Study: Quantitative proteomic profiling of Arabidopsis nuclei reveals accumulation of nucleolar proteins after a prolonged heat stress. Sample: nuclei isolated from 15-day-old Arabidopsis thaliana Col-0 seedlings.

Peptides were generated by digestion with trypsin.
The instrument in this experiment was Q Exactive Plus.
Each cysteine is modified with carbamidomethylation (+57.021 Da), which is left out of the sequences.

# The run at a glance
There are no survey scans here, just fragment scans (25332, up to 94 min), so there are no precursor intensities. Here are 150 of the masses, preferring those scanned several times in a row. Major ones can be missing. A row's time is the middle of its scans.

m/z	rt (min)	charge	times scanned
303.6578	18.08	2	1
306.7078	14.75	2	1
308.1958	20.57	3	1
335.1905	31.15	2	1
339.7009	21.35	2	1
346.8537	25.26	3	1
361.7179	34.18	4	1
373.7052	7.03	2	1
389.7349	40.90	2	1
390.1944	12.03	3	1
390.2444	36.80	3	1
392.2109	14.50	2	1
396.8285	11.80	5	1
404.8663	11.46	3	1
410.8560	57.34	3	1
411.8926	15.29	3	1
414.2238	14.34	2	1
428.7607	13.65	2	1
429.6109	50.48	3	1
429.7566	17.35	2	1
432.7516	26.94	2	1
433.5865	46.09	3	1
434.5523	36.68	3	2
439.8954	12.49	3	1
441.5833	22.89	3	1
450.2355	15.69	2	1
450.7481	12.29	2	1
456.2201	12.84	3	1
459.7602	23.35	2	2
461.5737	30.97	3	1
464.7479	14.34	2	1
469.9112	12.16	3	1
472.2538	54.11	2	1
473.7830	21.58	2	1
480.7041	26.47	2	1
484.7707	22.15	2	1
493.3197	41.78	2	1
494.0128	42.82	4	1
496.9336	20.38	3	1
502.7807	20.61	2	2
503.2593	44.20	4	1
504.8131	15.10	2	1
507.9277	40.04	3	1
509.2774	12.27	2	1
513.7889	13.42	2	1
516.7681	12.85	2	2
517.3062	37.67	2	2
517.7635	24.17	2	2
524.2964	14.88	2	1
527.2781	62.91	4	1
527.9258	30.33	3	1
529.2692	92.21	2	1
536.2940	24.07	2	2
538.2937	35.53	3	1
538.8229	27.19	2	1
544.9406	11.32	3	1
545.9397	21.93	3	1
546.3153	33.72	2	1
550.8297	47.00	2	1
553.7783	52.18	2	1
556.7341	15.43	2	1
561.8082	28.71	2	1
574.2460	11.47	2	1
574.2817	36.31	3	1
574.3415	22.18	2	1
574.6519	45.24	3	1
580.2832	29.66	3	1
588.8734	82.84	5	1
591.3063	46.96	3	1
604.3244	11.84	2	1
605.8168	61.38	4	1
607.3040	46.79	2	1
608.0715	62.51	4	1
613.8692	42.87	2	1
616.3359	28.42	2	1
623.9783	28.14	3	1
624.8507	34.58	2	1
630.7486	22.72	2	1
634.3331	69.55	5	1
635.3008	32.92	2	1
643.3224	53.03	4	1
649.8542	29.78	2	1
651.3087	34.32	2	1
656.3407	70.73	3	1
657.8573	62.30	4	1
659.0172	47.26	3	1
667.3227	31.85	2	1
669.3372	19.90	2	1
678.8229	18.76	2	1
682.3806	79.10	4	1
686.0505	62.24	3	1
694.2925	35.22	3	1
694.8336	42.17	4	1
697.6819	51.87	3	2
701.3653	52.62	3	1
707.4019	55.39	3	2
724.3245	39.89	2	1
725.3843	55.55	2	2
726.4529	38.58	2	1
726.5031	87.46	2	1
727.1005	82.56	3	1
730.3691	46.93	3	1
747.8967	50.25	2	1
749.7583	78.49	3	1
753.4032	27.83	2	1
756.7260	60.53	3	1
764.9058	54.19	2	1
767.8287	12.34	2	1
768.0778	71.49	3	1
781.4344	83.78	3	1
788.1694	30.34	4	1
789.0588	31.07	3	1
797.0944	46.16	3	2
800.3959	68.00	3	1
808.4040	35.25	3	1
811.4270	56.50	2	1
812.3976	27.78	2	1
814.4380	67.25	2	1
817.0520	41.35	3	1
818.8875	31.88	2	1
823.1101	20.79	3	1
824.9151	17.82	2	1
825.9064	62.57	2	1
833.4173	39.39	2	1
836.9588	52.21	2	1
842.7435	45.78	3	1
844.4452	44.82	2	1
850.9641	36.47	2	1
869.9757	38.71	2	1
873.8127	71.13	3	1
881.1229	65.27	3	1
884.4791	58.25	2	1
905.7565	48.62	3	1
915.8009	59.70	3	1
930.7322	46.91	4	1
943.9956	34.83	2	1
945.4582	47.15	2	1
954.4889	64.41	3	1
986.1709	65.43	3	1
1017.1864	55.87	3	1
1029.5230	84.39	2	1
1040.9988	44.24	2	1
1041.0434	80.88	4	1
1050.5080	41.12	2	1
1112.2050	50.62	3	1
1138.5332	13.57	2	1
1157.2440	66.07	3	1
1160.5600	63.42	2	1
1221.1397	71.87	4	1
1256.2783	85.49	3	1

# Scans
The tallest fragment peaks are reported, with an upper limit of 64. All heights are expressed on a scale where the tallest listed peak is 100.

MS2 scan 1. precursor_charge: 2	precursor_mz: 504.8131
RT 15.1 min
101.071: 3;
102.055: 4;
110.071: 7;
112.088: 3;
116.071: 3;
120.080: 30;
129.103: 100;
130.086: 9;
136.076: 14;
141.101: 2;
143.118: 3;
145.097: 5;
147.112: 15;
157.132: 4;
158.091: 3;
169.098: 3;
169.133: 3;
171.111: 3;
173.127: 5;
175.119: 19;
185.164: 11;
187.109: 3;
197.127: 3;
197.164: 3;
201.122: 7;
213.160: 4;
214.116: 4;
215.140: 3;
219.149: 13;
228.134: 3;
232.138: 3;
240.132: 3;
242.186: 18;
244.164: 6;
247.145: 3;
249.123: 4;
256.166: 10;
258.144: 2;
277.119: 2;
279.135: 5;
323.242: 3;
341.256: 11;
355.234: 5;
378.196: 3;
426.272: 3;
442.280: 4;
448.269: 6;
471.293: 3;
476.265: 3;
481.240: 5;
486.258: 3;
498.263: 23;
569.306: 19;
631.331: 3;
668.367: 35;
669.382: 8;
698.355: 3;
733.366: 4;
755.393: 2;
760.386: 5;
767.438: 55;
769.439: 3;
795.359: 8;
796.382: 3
What it could be:
#1 IKVVAPPER, 0.99
Peaks accounted for: 175.12 [y1] | 498.26 [y4] | 569.31 [y5] | 668.37 [y6] | 767.44 [y7] | 448.27 [y8^2] | 242.19 [b2] | 341.26 [b3] | 158.09 [y1-NH3] | 481.24 [y4-NH3] | 323.24 [b3-H2O] | 102.06 [Imm-E] | 112.09 [Imm-R-NH3]

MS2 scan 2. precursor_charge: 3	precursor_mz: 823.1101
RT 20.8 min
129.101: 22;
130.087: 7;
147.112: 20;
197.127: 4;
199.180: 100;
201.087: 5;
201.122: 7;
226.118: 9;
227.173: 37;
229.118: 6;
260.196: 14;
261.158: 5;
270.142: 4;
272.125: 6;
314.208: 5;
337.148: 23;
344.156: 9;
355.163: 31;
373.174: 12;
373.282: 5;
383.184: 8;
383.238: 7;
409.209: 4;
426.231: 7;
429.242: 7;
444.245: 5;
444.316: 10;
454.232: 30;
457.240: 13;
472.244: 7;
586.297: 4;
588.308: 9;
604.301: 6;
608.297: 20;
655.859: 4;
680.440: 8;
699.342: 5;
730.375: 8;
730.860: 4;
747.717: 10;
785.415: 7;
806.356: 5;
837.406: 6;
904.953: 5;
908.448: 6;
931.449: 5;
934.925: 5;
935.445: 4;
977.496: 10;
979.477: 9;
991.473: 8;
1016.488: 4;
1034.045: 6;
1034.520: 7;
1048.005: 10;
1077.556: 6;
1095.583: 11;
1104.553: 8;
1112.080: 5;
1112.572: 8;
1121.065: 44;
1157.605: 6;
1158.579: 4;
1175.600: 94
What it could be:
#1 IISSIEQKEESKGNEDHVAIIK, 0.99
Peaks accounted for: 147.11 [y1] | 260.20 [y2] | 373.28 [y3] | 444.32 [y4] | 680.44 [y6] | 1095.58 [y10] | 655.86 [y12^2] | 977.50 [y17^2] | 1034.05 [y18^2] | 1077.56 [y19^2] | 1121.07 [y20^2] | 747.72 [y20^3] | 785.42 [y21^3] | 227.17 [b2] | 314.21 [b3] | 1157.61 [b10] | 1048.01 [b19^2] | 1104.55 [b20^2] | 129.10 [y1-H2O] | 130.09 [y1-NH3] | 1112.08 [y20-H2O^2] | 1112.57 [y20-NH3^2] | 199.18 [a2] | 201.12 [internal IS]

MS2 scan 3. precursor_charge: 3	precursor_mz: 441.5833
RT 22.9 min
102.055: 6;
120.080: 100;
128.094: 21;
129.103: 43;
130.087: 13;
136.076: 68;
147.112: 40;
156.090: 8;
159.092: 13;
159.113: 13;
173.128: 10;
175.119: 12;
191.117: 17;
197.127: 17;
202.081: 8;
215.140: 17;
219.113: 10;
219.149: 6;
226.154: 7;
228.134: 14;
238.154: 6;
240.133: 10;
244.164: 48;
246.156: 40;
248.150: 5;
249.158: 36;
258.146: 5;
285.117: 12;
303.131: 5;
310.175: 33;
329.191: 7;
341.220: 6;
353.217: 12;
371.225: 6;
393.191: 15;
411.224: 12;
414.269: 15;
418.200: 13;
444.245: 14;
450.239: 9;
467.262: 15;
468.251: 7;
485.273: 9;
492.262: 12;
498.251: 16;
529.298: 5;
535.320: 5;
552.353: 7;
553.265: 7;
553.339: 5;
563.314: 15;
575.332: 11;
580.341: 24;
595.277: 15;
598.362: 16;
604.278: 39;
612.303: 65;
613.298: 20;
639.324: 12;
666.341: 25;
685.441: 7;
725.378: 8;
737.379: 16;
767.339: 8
What it could be:
#1 EKLNLINSTYK, 0.99
Peaks accounted for: 147.11 [y1] | 310.18 [y2] | 411.22 [y3] | 498.25 [y4] | 612.30 [y5] | 725.38 [y6] | 258.15 [b2] | 371.23 [b3] | 485.27 [b4] | 598.36 [b5] | 129.10 [y1-H2O] | 130.09 [y1-NH3] | 595.28 [y5-NH3] | 240.13 [b2-H2O] | 353.22 [b3-H2O] | 467.26 [b4-H2O] | 468.25 [b4-NH3] | 580.34 [b5-H2O] | 102.06 [a1] | 285.12 [internal NST-H2O] | 303.13 [internal NST] | 341.22 [internal LNL] | 136.08 [Imm-Y]

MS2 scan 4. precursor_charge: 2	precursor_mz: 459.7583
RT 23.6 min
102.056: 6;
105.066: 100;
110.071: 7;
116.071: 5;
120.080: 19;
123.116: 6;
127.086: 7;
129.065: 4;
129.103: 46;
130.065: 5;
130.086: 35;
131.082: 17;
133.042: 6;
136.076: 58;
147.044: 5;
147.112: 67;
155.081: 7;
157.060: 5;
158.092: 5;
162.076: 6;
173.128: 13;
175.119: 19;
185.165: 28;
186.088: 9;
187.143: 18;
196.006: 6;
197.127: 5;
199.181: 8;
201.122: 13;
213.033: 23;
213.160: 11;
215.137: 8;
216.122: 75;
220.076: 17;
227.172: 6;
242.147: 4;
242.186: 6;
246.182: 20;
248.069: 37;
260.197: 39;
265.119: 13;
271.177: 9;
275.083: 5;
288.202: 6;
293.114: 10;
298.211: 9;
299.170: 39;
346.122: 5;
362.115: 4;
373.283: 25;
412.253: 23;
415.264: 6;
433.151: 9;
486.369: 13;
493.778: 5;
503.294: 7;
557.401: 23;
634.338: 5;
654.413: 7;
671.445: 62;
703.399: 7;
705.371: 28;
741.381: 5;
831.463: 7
What it could be:
#1 SCNALLLK, 0.99
Peaks accounted for: 147.11 [y1] | 260.20 [y2] | 373.28 [y3] | 486.37 [y4] | 557.40 [y5] | 671.45 [y6] | 831.46 [y7] | 248.07 [b2] | 362.12 [b3] | 433.15 [b4] | 129.10 [y1-H2O] | 130.09 [y1-NH3] | 242.19 [y2-H2O] | 654.41 [y6-NH3] | 220.08 [a2] | 298.21 [internal ALL] | 299.17 [internal NAL] | 412.25 [internal NALL] | 133.04 [Imm-C(cam)]

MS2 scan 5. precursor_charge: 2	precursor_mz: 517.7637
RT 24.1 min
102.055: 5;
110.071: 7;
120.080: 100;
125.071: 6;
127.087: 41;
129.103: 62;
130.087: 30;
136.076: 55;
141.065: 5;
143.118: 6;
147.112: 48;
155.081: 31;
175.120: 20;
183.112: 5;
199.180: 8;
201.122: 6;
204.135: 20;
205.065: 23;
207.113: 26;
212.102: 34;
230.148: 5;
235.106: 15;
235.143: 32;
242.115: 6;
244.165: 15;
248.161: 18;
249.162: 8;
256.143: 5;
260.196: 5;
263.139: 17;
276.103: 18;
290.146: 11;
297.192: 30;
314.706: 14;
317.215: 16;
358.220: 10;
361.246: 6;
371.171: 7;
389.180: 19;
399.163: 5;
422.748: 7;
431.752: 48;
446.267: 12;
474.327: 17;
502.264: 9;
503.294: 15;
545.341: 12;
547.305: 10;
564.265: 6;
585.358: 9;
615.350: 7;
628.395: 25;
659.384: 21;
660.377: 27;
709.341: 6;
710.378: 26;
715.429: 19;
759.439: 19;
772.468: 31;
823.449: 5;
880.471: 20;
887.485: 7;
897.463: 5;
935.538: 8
What it could be:
#1 M[Oxidation]GAVDVLTGR, 0.90
Peaks accounted for: 175.12 [y1] | 446.27 [y4] | 545.34 [y5] | 660.38 [y6] | 759.44 [y7] | 887.49 [y9] | 205.07 [b2] | 276.10 [b3] | 141.07 [b2-CH4SO] | 212.10 [b3-CH4SO]

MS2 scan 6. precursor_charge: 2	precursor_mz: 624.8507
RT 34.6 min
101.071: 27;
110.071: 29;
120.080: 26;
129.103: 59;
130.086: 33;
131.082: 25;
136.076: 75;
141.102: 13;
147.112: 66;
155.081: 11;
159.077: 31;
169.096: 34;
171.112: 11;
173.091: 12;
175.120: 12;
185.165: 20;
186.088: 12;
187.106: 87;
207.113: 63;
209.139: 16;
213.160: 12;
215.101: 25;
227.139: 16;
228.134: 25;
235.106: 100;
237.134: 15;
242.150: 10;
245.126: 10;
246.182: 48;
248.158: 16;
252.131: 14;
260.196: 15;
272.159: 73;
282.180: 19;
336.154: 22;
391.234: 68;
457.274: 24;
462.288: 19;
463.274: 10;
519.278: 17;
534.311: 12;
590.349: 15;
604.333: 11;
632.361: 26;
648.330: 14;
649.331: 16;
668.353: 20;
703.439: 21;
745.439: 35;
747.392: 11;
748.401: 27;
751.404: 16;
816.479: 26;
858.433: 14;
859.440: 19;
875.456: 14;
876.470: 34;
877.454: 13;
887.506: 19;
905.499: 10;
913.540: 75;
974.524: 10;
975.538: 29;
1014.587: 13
What it could be:
#1 YATPALLSADVK, 0.90
Peaks accounted for: 147.11 [y1] | 246.18 [y2] | 519.28 [y5] | 632.36 [y6] | 745.44 [y7] | 816.48 [y8] | 913.54 [y9] | 457.27 [y9^2] | 1014.59 [y10] | 235.11 [b2] | 336.15 [b3] | 129.10 [y1-H2O] | 130.09 [y1-NH3] | 534.31 [y11-H2O^2] | 207.11 [a2] | 272.16 [internal LSA] | 282.18 [internal PAL] | 136.08 [Imm-Y]

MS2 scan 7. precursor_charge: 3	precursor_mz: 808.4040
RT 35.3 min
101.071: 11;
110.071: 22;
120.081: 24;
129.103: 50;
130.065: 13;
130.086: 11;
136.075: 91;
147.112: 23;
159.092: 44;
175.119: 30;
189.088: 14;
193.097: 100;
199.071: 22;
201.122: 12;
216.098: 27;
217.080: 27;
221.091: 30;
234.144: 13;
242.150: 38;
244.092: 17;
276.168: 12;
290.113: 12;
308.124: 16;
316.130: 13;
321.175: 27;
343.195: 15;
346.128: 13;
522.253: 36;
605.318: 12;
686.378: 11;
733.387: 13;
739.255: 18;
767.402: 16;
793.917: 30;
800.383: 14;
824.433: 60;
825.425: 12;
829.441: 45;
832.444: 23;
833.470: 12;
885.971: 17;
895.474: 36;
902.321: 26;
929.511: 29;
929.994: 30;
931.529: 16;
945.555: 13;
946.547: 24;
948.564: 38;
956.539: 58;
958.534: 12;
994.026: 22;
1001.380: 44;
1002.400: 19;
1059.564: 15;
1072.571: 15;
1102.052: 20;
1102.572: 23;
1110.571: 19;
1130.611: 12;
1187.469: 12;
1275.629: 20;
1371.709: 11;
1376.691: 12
What it could be:
#1 GYSEESLASQGETKPDLEIITR, 0.99
Peaks accounted for: 175.12 [y1] | 276.17 [y2] | 956.54 [y8] | 686.38 [y12^2] | 793.92 [y14^2] | 829.44 [y15^2] | 885.97 [y16^2] | 929.51 [y17^2] | 994.03 [y18^2] | 1102.05 [y20^2] | 221.09 [b2] | 308.12 [b3] | 290.11 [b3-H2O] | 193.10 [a2] | 101.07 [Imm-Q] | 136.08 [Imm-Y]

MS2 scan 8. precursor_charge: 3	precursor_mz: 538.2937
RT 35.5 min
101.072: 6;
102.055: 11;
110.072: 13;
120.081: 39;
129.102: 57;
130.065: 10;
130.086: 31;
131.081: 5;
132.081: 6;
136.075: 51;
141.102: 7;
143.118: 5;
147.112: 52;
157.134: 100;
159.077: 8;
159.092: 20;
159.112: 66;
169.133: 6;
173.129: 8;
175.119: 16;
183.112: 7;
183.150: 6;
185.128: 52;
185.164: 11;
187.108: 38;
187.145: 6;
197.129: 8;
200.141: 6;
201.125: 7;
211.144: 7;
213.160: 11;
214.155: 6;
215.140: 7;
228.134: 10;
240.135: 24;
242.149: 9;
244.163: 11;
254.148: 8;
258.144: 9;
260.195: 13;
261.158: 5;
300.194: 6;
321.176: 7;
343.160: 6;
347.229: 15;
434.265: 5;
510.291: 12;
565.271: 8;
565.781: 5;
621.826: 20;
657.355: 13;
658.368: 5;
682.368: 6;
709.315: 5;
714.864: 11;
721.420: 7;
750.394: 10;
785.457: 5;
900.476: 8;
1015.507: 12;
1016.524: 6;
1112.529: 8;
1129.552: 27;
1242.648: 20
What it could be:
#1 LASVLNDDKFYSIK, 0.99
Peaks accounted for: 147.11 [y1] | 260.20 [y2] | 347.23 [y3] | 510.29 [y4] | 657.36 [y5] | 785.46 [y6] | 900.48 [y7] | 1015.51 [y8] | 1129.55 [y9] | 565.27 [y9^2] | 1242.65 [y10] | 621.83 [y10^2] | 714.86 [y12^2] | 750.39 [y13^2] | 185.13 [b2] | 129.10 [y1-H2O] | 130.09 [y1-NH3] | 1112.53 [y9-NH3] | 254.15 [b3-H2O] | 157.13 [a2] | 244.16 [a3] | 131.08 [internal AS-CO] | 159.08 [internal AS] | 159.11 [internal SV-CO] | 173.13 [internal SI-CO] | 183.11 [internal SI-H2O] | 185.16 [internal VL-CO] | 187.11 [internal SV] | 200.14 [internal LN-CO] | 201.13 [internal SI] | 213.16 [internal VL] | 228.13 [internal LN] | 240.14 [internal ASV-H2O] | 258.14 [internal ASV] | 300.19 [internal SVL] | 343.16 [internal LND] | 120.08 [Imm-F] | 136.08 [Imm-Y]

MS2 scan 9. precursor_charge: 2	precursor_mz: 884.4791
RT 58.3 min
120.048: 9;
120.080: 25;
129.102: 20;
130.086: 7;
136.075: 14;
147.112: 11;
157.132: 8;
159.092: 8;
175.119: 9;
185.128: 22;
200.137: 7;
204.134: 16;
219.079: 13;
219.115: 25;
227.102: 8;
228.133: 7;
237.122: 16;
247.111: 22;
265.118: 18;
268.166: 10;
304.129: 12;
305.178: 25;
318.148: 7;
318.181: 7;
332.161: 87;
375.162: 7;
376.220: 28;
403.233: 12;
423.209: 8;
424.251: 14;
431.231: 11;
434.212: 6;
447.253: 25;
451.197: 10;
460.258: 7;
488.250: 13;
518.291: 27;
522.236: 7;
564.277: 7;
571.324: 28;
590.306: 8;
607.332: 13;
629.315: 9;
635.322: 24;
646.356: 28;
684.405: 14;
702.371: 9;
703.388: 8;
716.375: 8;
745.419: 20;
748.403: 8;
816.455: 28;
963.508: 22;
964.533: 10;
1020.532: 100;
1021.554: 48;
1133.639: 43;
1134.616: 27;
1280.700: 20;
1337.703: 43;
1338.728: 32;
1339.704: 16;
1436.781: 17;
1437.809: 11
What it could be:
#1 LAM[Oxidation]VGFLGFAVQAAATGK, 0.99
Peaks accounted for: 147.11 [y1] | 204.13 [y2] | 305.18 [y3] | 376.22 [y4] | 447.25 [y5] | 518.29 [y6] | 646.36 [y7] | 745.42 [y8] | 816.46 [y9] | 963.51 [y10] | 1020.53 [y11] | 1133.64 [y12] | 1280.70 [y13] | 1337.70 [y14] | 1436.78 [y15] | 185.13 [b2] | 332.16 [b3] | 431.23 [b4] | 488.25 [b5] | 635.32 [b6] | 748.40 [b7] | 129.10 [y1-H2O] | 130.09 [y1-NH3] | 629.32 [y7-NH3] | 268.17 [b3-CH4SO] | 424.25 [b5-CH4SO] | 571.32 [b6-CH4SO] | 684.41 [b7-CH4SO] | 157.13 [a2] | 403.23 [a4] | 460.26 [a5] | 200.14 [internal VQ-CO] | 219.08 [internal AM[Oxidation]] | 219.12 [internal M[Oxidation]V-CO] | 228.13 [internal VQ] | 247.11 [internal M[Oxidation]V] | 304.13 [internal M[Oxidation]VG] | 318.15 [internal AM[Oxidation]V] | 318.18 [internal GFL] | 451.20 [internal M[Oxidation]VGF] | 120.08 [Imm-F]

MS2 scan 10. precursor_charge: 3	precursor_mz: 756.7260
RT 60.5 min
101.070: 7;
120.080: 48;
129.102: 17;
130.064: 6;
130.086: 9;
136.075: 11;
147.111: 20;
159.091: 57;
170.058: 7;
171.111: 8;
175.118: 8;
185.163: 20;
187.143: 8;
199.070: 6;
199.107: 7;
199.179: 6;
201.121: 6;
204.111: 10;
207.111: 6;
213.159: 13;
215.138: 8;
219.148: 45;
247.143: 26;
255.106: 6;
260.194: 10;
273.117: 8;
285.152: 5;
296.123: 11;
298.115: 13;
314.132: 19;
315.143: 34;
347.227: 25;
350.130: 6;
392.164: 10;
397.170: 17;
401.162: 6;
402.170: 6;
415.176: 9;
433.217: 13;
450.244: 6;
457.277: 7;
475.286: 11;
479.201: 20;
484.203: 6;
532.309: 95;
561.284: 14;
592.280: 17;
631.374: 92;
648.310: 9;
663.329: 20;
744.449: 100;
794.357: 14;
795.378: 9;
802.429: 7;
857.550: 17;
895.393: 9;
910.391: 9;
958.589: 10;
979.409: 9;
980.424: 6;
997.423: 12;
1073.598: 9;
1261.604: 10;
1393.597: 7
What it could be:
#1 FVWQSFDSPTDTLLVGQSLK, 0.99
Peaks accounted for: 147.11 [y1] | 260.19 [y2] | 347.23 [y3] | 475.29 [y4] | 532.31 [y5] | 631.37 [y6] | 744.45 [y7] | 857.55 [y8] | 958.59 [y9] | 1073.60 [y10] | 247.14 [b2] | 433.22 [b3] | 561.28 [b4] | 648.31 [b5] | 795.38 [b6] | 910.39 [b7] | 997.42 [b8] | 129.10 [y1-H2O] | 130.09 [y1-NH3] | 457.28 [y4-H2O] | 802.43 [y15-NH3^2] | 979.41 [b8-H2O] | 980.42 [b8-NH3] | 1393.60 [b12-H2O] | 219.15 [a2] | 171.11 [internal PT-CO] | 185.16 [internal LV-CO] | 187.14 [internal TL-CO] | 199.11 [internal PT] | 201.12 [internal SL] | 213.16 [internal LV] | 215.14 [internal TL] | 255.11 [internal GQS-H2O] | 273.12 [internal GQS] | 285.15 [internal VGQ] | 296.12 [internal PTD-H2O] | 314.13 [internal PTD] | 315.14 [internal WQ] | 350.13 [internal SFD] | 401.16 [internal DSPT] | 101.07 [Imm-Q] | 120.08 [Imm-F] | 159.09 [Imm-W]

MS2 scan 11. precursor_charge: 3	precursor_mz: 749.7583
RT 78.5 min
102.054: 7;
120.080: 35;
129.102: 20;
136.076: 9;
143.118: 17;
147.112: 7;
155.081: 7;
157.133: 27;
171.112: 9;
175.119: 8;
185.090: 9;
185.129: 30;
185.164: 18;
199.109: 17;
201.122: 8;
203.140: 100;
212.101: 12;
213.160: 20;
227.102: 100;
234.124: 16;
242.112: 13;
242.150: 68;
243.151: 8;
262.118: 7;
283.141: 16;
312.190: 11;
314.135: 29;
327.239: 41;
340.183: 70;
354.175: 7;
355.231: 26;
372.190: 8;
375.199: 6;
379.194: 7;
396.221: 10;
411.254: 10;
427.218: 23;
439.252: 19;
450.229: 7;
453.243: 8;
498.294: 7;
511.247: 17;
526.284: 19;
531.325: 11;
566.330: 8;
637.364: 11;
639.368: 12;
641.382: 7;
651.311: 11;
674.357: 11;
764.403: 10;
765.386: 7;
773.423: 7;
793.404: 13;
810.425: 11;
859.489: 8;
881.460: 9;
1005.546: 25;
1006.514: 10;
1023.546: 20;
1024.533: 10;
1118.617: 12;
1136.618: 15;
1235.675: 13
What it could be:
#1 ALGLPNAIDGTLVGNLSPELVLA, 0.90
Peaks accounted for: 203.14 [y2] | 641.38 [y6] | 185.13 [b2] | 242.15 [b3] | 355.23 [b4] | 566.33 [b6] | 637.36 [b7] | 1023.55 [b11] | 1136.62 [b12] | 1235.68 [b13] | 1005.55 [b11-H2O] | 1006.51 [b11-NH3] | 1118.62 [b12-H2O] | 157.13 [a2] | 327.24 [a4] | 283.14 [internal PNA] | 314.14 [internal SPE] | 340.18 [internal PEL] | 396.22 [internal LPNA] | 427.22 [internal LSPE] | 439.25 [internal PELV] | 511.25 [internal PNAID] | 102.05 [Imm-E]

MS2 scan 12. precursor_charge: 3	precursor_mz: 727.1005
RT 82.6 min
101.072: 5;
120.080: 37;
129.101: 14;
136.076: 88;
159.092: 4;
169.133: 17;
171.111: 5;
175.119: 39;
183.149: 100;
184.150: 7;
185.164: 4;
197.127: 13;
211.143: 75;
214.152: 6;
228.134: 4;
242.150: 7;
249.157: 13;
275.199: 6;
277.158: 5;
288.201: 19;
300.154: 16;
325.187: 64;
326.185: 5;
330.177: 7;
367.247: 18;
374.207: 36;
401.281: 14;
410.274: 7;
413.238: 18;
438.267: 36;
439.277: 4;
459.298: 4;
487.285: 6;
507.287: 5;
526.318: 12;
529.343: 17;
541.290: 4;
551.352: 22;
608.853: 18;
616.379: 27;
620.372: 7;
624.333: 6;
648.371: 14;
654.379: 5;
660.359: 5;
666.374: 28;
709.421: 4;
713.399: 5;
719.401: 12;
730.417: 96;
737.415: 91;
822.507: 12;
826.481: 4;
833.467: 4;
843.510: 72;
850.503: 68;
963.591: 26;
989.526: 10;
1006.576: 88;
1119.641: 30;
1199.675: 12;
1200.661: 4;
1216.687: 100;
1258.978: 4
What it could be:
#1 PVQILDALLPLYLNSQILR, 0.99
Peaks accounted for: 175.12 [y1] | 288.20 [y2] | 401.28 [y3] | 529.34 [y4] | 616.38 [y5] | 730.42 [y6] | 843.51 [y7] | 1006.58 [y8] | 1119.64 [y9] | 1216.69 [y10] | 608.85 [y10^2] | 197.13 [b2] | 325.19 [b3] | 438.27 [b4] | 551.35 [b5] | 666.37 [b6] | 737.42 [b7] | 850.50 [b8] | 963.59 [b9] | 713.40 [y6-NH3] | 826.48 [y7-NH3] | 989.53 [y8-NH3] | 1199.68 [y10-NH3] | 648.37 [b6-H2O] | 719.40 [b7-H2O] | 833.47 [b8-NH3] | 169.13 [a2] | 410.27 [a4] | 709.42 [a7] | 822.51 [a8] | 183.15 [internal LP-CO] | 211.14 [internal LP] | 214.15 [internal QI-CO] | 228.13 [internal VQ] | 242.15 [internal QI] | 300.15 [internal LDA] | 374.21 [internal PLY] | 413.24 [internal ILDA] | 101.07 [Imm-Q] | 136.08 [Imm-Y]

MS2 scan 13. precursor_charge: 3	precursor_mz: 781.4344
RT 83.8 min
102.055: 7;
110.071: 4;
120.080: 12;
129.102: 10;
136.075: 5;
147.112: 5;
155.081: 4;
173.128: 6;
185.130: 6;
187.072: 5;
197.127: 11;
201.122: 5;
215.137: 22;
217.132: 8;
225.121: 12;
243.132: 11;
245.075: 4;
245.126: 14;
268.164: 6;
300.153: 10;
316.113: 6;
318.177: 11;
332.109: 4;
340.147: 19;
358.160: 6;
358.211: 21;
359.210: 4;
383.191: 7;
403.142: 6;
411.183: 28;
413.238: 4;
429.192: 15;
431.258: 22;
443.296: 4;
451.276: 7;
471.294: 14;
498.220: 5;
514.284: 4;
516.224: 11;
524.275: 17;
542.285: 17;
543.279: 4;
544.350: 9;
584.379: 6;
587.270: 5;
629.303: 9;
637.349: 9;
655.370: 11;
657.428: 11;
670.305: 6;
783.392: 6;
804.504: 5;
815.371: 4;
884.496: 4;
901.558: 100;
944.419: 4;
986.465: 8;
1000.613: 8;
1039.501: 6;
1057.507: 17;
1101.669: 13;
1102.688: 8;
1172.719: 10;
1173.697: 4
What it could be:
#1 ELDALLSDEALATVPFLILGNK, 0.99
Peaks accounted for: 147.11 [y1] | 318.18 [y3] | 431.26 [y4] | 544.35 [y5] | 657.43 [y6] | 804.50 [y7] | 901.56 [y8] | 451.28 [y8^2] | 1000.61 [y9] | 1101.67 [y10] | 1172.72 [y11] | 243.13 [b2] | 358.16 [b3] | 429.19 [b4] | 542.29 [b5] | 655.37 [b6] | 986.47 [b9] | 1057.51 [b10] | 129.10 [y1-H2O] | 225.12 [b2-H2O] | 340.15 [b3-H2O] | 411.18 [b4-H2O] | 524.28 [b5-H2O] | 637.35 [b6-H2O] | 1039.50 [b10-H2O] | 102.06 [a1] | 215.14 [a2] | 514.28 [a5] | 173.13 [internal LS-CO] | 185.13 [internal AL] | 187.07 [internal DA] | 197.13 [internal VP] | 201.12 [internal LS] | 217.13 [internal PF-CO] | 245.08 [internal DE] | 245.13 [internal PF] | 300.15 [internal LDA] | 316.11 [internal DEA] | 332.11 [internal SDE] | 358.21 [internal PFL] | 413.24 [internal LDAL] | 471.29 [internal PFLI] | 584.38 [internal PFLIL] | 120.08 [Imm-F]

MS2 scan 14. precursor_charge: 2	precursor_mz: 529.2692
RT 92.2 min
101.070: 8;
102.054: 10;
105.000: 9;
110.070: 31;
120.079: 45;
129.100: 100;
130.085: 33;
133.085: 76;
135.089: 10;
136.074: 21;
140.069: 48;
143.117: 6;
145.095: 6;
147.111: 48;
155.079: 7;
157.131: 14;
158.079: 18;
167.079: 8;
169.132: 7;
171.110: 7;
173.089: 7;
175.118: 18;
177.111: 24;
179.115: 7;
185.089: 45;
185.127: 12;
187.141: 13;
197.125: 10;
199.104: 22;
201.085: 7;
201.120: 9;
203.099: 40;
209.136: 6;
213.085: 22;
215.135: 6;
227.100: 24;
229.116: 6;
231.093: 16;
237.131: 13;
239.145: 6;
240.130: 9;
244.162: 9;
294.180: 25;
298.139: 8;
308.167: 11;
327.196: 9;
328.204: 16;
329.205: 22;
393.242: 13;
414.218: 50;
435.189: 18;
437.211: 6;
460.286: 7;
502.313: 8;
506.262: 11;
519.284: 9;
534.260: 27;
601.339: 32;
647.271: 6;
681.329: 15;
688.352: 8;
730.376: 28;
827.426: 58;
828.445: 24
What it could be:
#1 ETPEAHVFK, 0.99
Peaks accounted for: 147.11 [y1] | 294.18 [y2] | 393.24 [y3] | 601.34 [y5] | 730.38 [y6] | 827.43 [y7] | 414.22 [y7^2] | 231.09 [b2] | 129.10 [y1-H2O] | 130.09 [y1-NH3] | 213.09 [b2-H2O] | 647.27 [b6-H2O] | 102.05 [a1] | 203.10 [a2] | 308.17 [internal AHV] | 435.19 [internal PEAH] | 534.26 [internal PEAHV] | 681.33 [internal PEAHVF] | 110.07 [Imm-H] | 120.08 [Imm-F]

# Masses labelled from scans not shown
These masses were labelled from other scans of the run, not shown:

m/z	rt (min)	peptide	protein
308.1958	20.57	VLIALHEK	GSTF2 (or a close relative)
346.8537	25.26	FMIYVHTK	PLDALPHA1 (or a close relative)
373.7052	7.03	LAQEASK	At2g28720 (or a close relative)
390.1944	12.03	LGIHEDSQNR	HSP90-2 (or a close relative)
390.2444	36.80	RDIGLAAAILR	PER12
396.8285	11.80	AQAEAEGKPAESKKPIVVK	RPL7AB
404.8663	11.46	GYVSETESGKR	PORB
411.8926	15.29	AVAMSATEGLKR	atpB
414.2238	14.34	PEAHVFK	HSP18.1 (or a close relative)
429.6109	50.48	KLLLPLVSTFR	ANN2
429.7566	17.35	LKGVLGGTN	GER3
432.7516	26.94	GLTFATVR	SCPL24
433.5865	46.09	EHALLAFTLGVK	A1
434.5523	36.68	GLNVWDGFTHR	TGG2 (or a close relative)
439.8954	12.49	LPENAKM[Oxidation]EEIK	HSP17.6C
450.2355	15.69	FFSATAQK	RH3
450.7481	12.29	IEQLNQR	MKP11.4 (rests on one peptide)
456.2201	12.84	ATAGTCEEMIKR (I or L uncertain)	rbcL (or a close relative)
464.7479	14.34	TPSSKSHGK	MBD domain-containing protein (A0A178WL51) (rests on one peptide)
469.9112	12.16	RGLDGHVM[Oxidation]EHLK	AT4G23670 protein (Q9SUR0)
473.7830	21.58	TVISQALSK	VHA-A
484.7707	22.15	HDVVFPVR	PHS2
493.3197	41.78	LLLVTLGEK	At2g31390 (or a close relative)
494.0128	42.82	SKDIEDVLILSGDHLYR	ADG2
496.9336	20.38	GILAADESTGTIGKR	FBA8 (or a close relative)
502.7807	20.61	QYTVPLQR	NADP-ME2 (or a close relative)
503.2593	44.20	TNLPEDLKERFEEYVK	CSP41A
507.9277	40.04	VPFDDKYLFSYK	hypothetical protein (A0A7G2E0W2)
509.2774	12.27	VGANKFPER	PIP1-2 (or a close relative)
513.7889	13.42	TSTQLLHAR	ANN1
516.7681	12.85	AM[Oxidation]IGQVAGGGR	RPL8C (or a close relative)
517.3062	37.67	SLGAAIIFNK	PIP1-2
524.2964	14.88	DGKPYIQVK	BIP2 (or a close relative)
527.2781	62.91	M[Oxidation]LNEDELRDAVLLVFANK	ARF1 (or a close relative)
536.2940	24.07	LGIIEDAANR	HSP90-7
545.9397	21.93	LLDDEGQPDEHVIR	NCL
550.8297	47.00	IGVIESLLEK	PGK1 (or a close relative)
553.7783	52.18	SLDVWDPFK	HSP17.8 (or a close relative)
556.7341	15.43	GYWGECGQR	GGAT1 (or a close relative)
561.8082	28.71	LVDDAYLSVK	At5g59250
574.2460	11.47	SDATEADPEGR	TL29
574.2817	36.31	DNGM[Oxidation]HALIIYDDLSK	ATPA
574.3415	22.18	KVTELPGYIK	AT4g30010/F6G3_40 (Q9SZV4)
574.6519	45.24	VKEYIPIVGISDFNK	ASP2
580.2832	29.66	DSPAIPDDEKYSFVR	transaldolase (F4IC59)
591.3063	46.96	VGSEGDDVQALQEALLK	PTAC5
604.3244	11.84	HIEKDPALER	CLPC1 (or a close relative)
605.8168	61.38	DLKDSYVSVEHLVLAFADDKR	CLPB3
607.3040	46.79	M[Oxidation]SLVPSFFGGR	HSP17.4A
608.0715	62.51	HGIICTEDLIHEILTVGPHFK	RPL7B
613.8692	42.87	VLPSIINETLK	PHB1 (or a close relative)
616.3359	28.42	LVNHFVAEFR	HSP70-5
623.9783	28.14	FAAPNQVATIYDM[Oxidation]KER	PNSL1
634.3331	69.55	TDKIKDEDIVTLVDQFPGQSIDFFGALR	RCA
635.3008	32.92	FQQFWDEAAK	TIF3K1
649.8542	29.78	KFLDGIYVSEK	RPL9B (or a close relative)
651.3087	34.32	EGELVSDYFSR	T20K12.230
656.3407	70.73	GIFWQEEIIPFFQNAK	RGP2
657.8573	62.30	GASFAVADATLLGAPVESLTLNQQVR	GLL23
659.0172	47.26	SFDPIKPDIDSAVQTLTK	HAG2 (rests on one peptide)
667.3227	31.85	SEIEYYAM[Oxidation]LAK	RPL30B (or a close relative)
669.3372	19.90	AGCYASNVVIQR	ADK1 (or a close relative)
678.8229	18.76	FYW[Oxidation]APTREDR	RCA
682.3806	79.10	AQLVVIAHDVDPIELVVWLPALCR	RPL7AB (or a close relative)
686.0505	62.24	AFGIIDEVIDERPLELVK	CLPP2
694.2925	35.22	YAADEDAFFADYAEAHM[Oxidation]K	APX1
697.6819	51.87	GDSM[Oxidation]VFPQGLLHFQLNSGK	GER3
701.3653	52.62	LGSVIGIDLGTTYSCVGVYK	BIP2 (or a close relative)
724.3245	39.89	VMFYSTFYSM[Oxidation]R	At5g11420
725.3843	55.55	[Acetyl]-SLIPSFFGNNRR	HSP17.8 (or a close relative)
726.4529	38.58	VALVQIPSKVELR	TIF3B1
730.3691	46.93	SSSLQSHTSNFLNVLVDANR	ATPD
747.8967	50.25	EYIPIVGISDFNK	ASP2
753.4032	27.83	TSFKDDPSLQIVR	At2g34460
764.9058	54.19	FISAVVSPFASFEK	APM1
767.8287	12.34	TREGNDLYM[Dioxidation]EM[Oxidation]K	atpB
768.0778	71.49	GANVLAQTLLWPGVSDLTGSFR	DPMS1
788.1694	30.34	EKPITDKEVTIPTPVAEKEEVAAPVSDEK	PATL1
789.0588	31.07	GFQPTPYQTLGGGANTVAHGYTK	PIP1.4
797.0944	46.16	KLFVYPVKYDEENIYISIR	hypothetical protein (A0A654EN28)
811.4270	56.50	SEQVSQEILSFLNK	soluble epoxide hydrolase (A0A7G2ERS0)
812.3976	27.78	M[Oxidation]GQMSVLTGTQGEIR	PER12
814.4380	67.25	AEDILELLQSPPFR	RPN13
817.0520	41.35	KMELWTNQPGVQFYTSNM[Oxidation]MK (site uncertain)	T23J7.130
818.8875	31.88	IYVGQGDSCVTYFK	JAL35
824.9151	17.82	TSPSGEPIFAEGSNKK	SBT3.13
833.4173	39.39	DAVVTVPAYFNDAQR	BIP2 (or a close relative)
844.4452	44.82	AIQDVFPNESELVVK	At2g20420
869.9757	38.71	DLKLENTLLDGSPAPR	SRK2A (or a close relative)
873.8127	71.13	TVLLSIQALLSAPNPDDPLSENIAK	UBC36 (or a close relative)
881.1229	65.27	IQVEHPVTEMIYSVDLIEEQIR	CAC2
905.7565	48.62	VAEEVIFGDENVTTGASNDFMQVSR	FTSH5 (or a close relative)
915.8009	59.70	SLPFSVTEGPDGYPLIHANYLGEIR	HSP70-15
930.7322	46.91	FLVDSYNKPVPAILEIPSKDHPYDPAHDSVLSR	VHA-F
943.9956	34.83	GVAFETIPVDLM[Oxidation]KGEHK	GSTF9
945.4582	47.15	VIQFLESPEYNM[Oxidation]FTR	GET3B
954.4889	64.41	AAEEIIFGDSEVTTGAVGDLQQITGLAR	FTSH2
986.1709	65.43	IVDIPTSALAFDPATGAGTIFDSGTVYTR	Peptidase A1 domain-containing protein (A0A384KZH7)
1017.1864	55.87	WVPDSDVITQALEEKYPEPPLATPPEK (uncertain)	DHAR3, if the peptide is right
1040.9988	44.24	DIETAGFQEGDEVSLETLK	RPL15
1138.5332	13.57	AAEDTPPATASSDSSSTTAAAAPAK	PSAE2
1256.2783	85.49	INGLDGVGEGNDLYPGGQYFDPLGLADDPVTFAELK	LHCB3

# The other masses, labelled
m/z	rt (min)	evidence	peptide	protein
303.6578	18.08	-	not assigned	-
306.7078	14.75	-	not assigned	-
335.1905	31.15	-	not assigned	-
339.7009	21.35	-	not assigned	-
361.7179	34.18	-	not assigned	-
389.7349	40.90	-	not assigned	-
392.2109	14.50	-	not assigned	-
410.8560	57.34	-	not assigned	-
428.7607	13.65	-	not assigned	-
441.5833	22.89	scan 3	EKLNLINSTYK	atpF
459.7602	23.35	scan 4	SCNALLLK	ENO2 (or a close relative)
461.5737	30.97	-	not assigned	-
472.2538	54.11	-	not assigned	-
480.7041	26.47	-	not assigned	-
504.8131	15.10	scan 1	IKVVAPPER	ACT7 (or a close relative)
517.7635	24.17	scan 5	M[Oxidation]GAVDVLTGR	PER57
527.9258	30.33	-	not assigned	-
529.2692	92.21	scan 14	ETPEAHVFK	HSP18.1 (or a close relative)
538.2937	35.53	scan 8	LASVLNDDKFYSIK	Uncharacterized protein (A0A178ULT4)
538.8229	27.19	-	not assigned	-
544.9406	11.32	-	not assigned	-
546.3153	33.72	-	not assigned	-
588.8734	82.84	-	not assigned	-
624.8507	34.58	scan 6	YATPALLSADVK	HSP70-15 (or a close relative)
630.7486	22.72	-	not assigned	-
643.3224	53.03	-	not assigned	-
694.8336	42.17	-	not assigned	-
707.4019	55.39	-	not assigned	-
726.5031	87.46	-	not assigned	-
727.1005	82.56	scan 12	PVQILDALLPLYLNSQILR	ATPC1
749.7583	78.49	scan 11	ALGLPNAIDGTLVGNLSPELVLA	THI1
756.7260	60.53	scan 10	FVWQSFDSPTDTLLVGQSLK	At1g78850 (or a close relative)
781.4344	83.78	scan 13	ELDALLSDEALATVPFLILGNK	SAR1B
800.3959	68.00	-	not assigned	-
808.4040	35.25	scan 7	GYSEESLASQGETKPDLEIITR	At5g39410
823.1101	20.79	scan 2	IISSIEQKEESKGNEDHVAIIK	GRF3
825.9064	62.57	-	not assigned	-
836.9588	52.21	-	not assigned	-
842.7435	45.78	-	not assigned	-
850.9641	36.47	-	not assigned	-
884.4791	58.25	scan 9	LAM[Oxidation]VGFLGFAVQAAATGK	LHCB4.2
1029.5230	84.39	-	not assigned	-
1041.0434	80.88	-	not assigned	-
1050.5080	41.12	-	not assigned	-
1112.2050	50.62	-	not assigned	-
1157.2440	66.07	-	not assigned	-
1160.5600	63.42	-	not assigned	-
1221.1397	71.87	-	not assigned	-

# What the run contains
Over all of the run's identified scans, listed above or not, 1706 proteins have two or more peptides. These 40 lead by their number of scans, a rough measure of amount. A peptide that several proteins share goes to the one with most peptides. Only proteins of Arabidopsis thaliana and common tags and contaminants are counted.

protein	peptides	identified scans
Ribulose bisphosphate carboxylase large chain (rbcL, O03042)	56	169
(S)-2-hydroxy-acid oxidase (AT9943_LOCUS11023, A0A7G2EKV9)	47	161
ATP synthase subunit alpha, chloroplastic (atpA, P56757)	40	146
Ribulose bisphosphate carboxylase/oxygenase activase, chloroplastic (RCA, P10896)	39	130
ATP synthase subunit beta, chloroplastic (atpB, P19366)	56	129
Glyceraldehyde-3-phosphate dehydrogenase GAPC2, cytosolic (GAPC2, Q9FX54)	45	117
17.8 kDa class I heat shock protein (HSP17.8, Q9LNW0)	33	115
Heat shock protein 90-2 (HSP90-2, P55737)	59	111
18.1 kDa class I heat shock protein (HSP18.1, P19037)	34	108
Elongation factor Tu, chloroplastic (TUFA, P17745)	36	104
Phosphoglycerate kinase 1, chloroplastic (PGK1, Q9LD57)	37	93
17.4 kDa class I heat shock protein (HSP17.4A, P19036)	29	88
Catalase-2 (CAT2, P25819)	33	85
Chloroplast stem-loop binding protein of 41 kDa b, chloroplastic (CSP41B, Q9SA52)	36	82
Glyceraldehyde-3-phosphate dehydrogenase GAPA1, chloroplastic (GAPA1, P25856)	35	80
Heat shock protein 90-1 (HSP90-1, P27323)	36	76
Chlorophyll a-b binding protein 2, chloroplastic (LHCB1.1, P0CJ48) (or a close relative)	23	74
Heat shock 70 kDa protein BIP2 (BIP2, Q39043)	43	73
Chaperone protein ClpB3, chloroplastic (CLPB3, Q9LF37)	48	71
Chaperone protein ClpB1 (CLPB1, P42730)	41	71
Beta-glucosidase 23 (BGLU23, Q9SR37)	32	71
Chaperone protein ClpC1, chloroplastic (CLPC1, Q9FI56)	44	67
23.6 kDa heat shock protein, mitochondrial (HSP23.6, Q96331)	29	67
Serine hydroxymethyltransferase 1, mitochondrial (SHM1, Q9SZJ5)	34	66
Heat shock 70 kDa protein 5 (HSP70-5, Q9S9N1)	33	65
Myrosinase 2 (TGG2, Q9C5C2)	33	65
Heat shock 70 kDa protein 4 (HSP70-4, Q9LHA8)	27	65
Glycerate dehydrogenase HPR, peroxisomal (HPR, Q9C9W5)	31	63
ATP synthase gamma chain 1, chloroplastic (ATPC1, Q01908)	26	63
Endoplasmin homolog (HSP90-7, Q9STX5)	43	62
17.6 kDa class I heat shock protein 2 (HSP17.6B, Q9ZW31)	19	62
DEAD-box ATP-dependent RNA helicase 3, chloroplastic (RH3, Q8L7S8)	44	61
Large ribosomal subunit protein uL3z (ARP1, P17094)	27	61
Beta-glucosidase 44 (BGLU44, Q9LV33)	30	60
PYK10-binding protein 1 (PBP1, O04314)	24	60
Protein DUF642 L-GALACTONO-1,4-LACTONE-RESPONSIVE GENE 2 (DGR2, Q94F20)	19	57
Elongation factor 1-alpha 1 (A1, P0DH99)	27	56
Glutathione S-transferase U19 (GSTU19, Q9ZRW8)	26	53
Fructose-bisphosphate aldolase 2, chloroplastic (FBA2, Q944G9)	27	52
Beta carbonic anhydrase 1, chloroplastic (BCA1, P27140)	24	51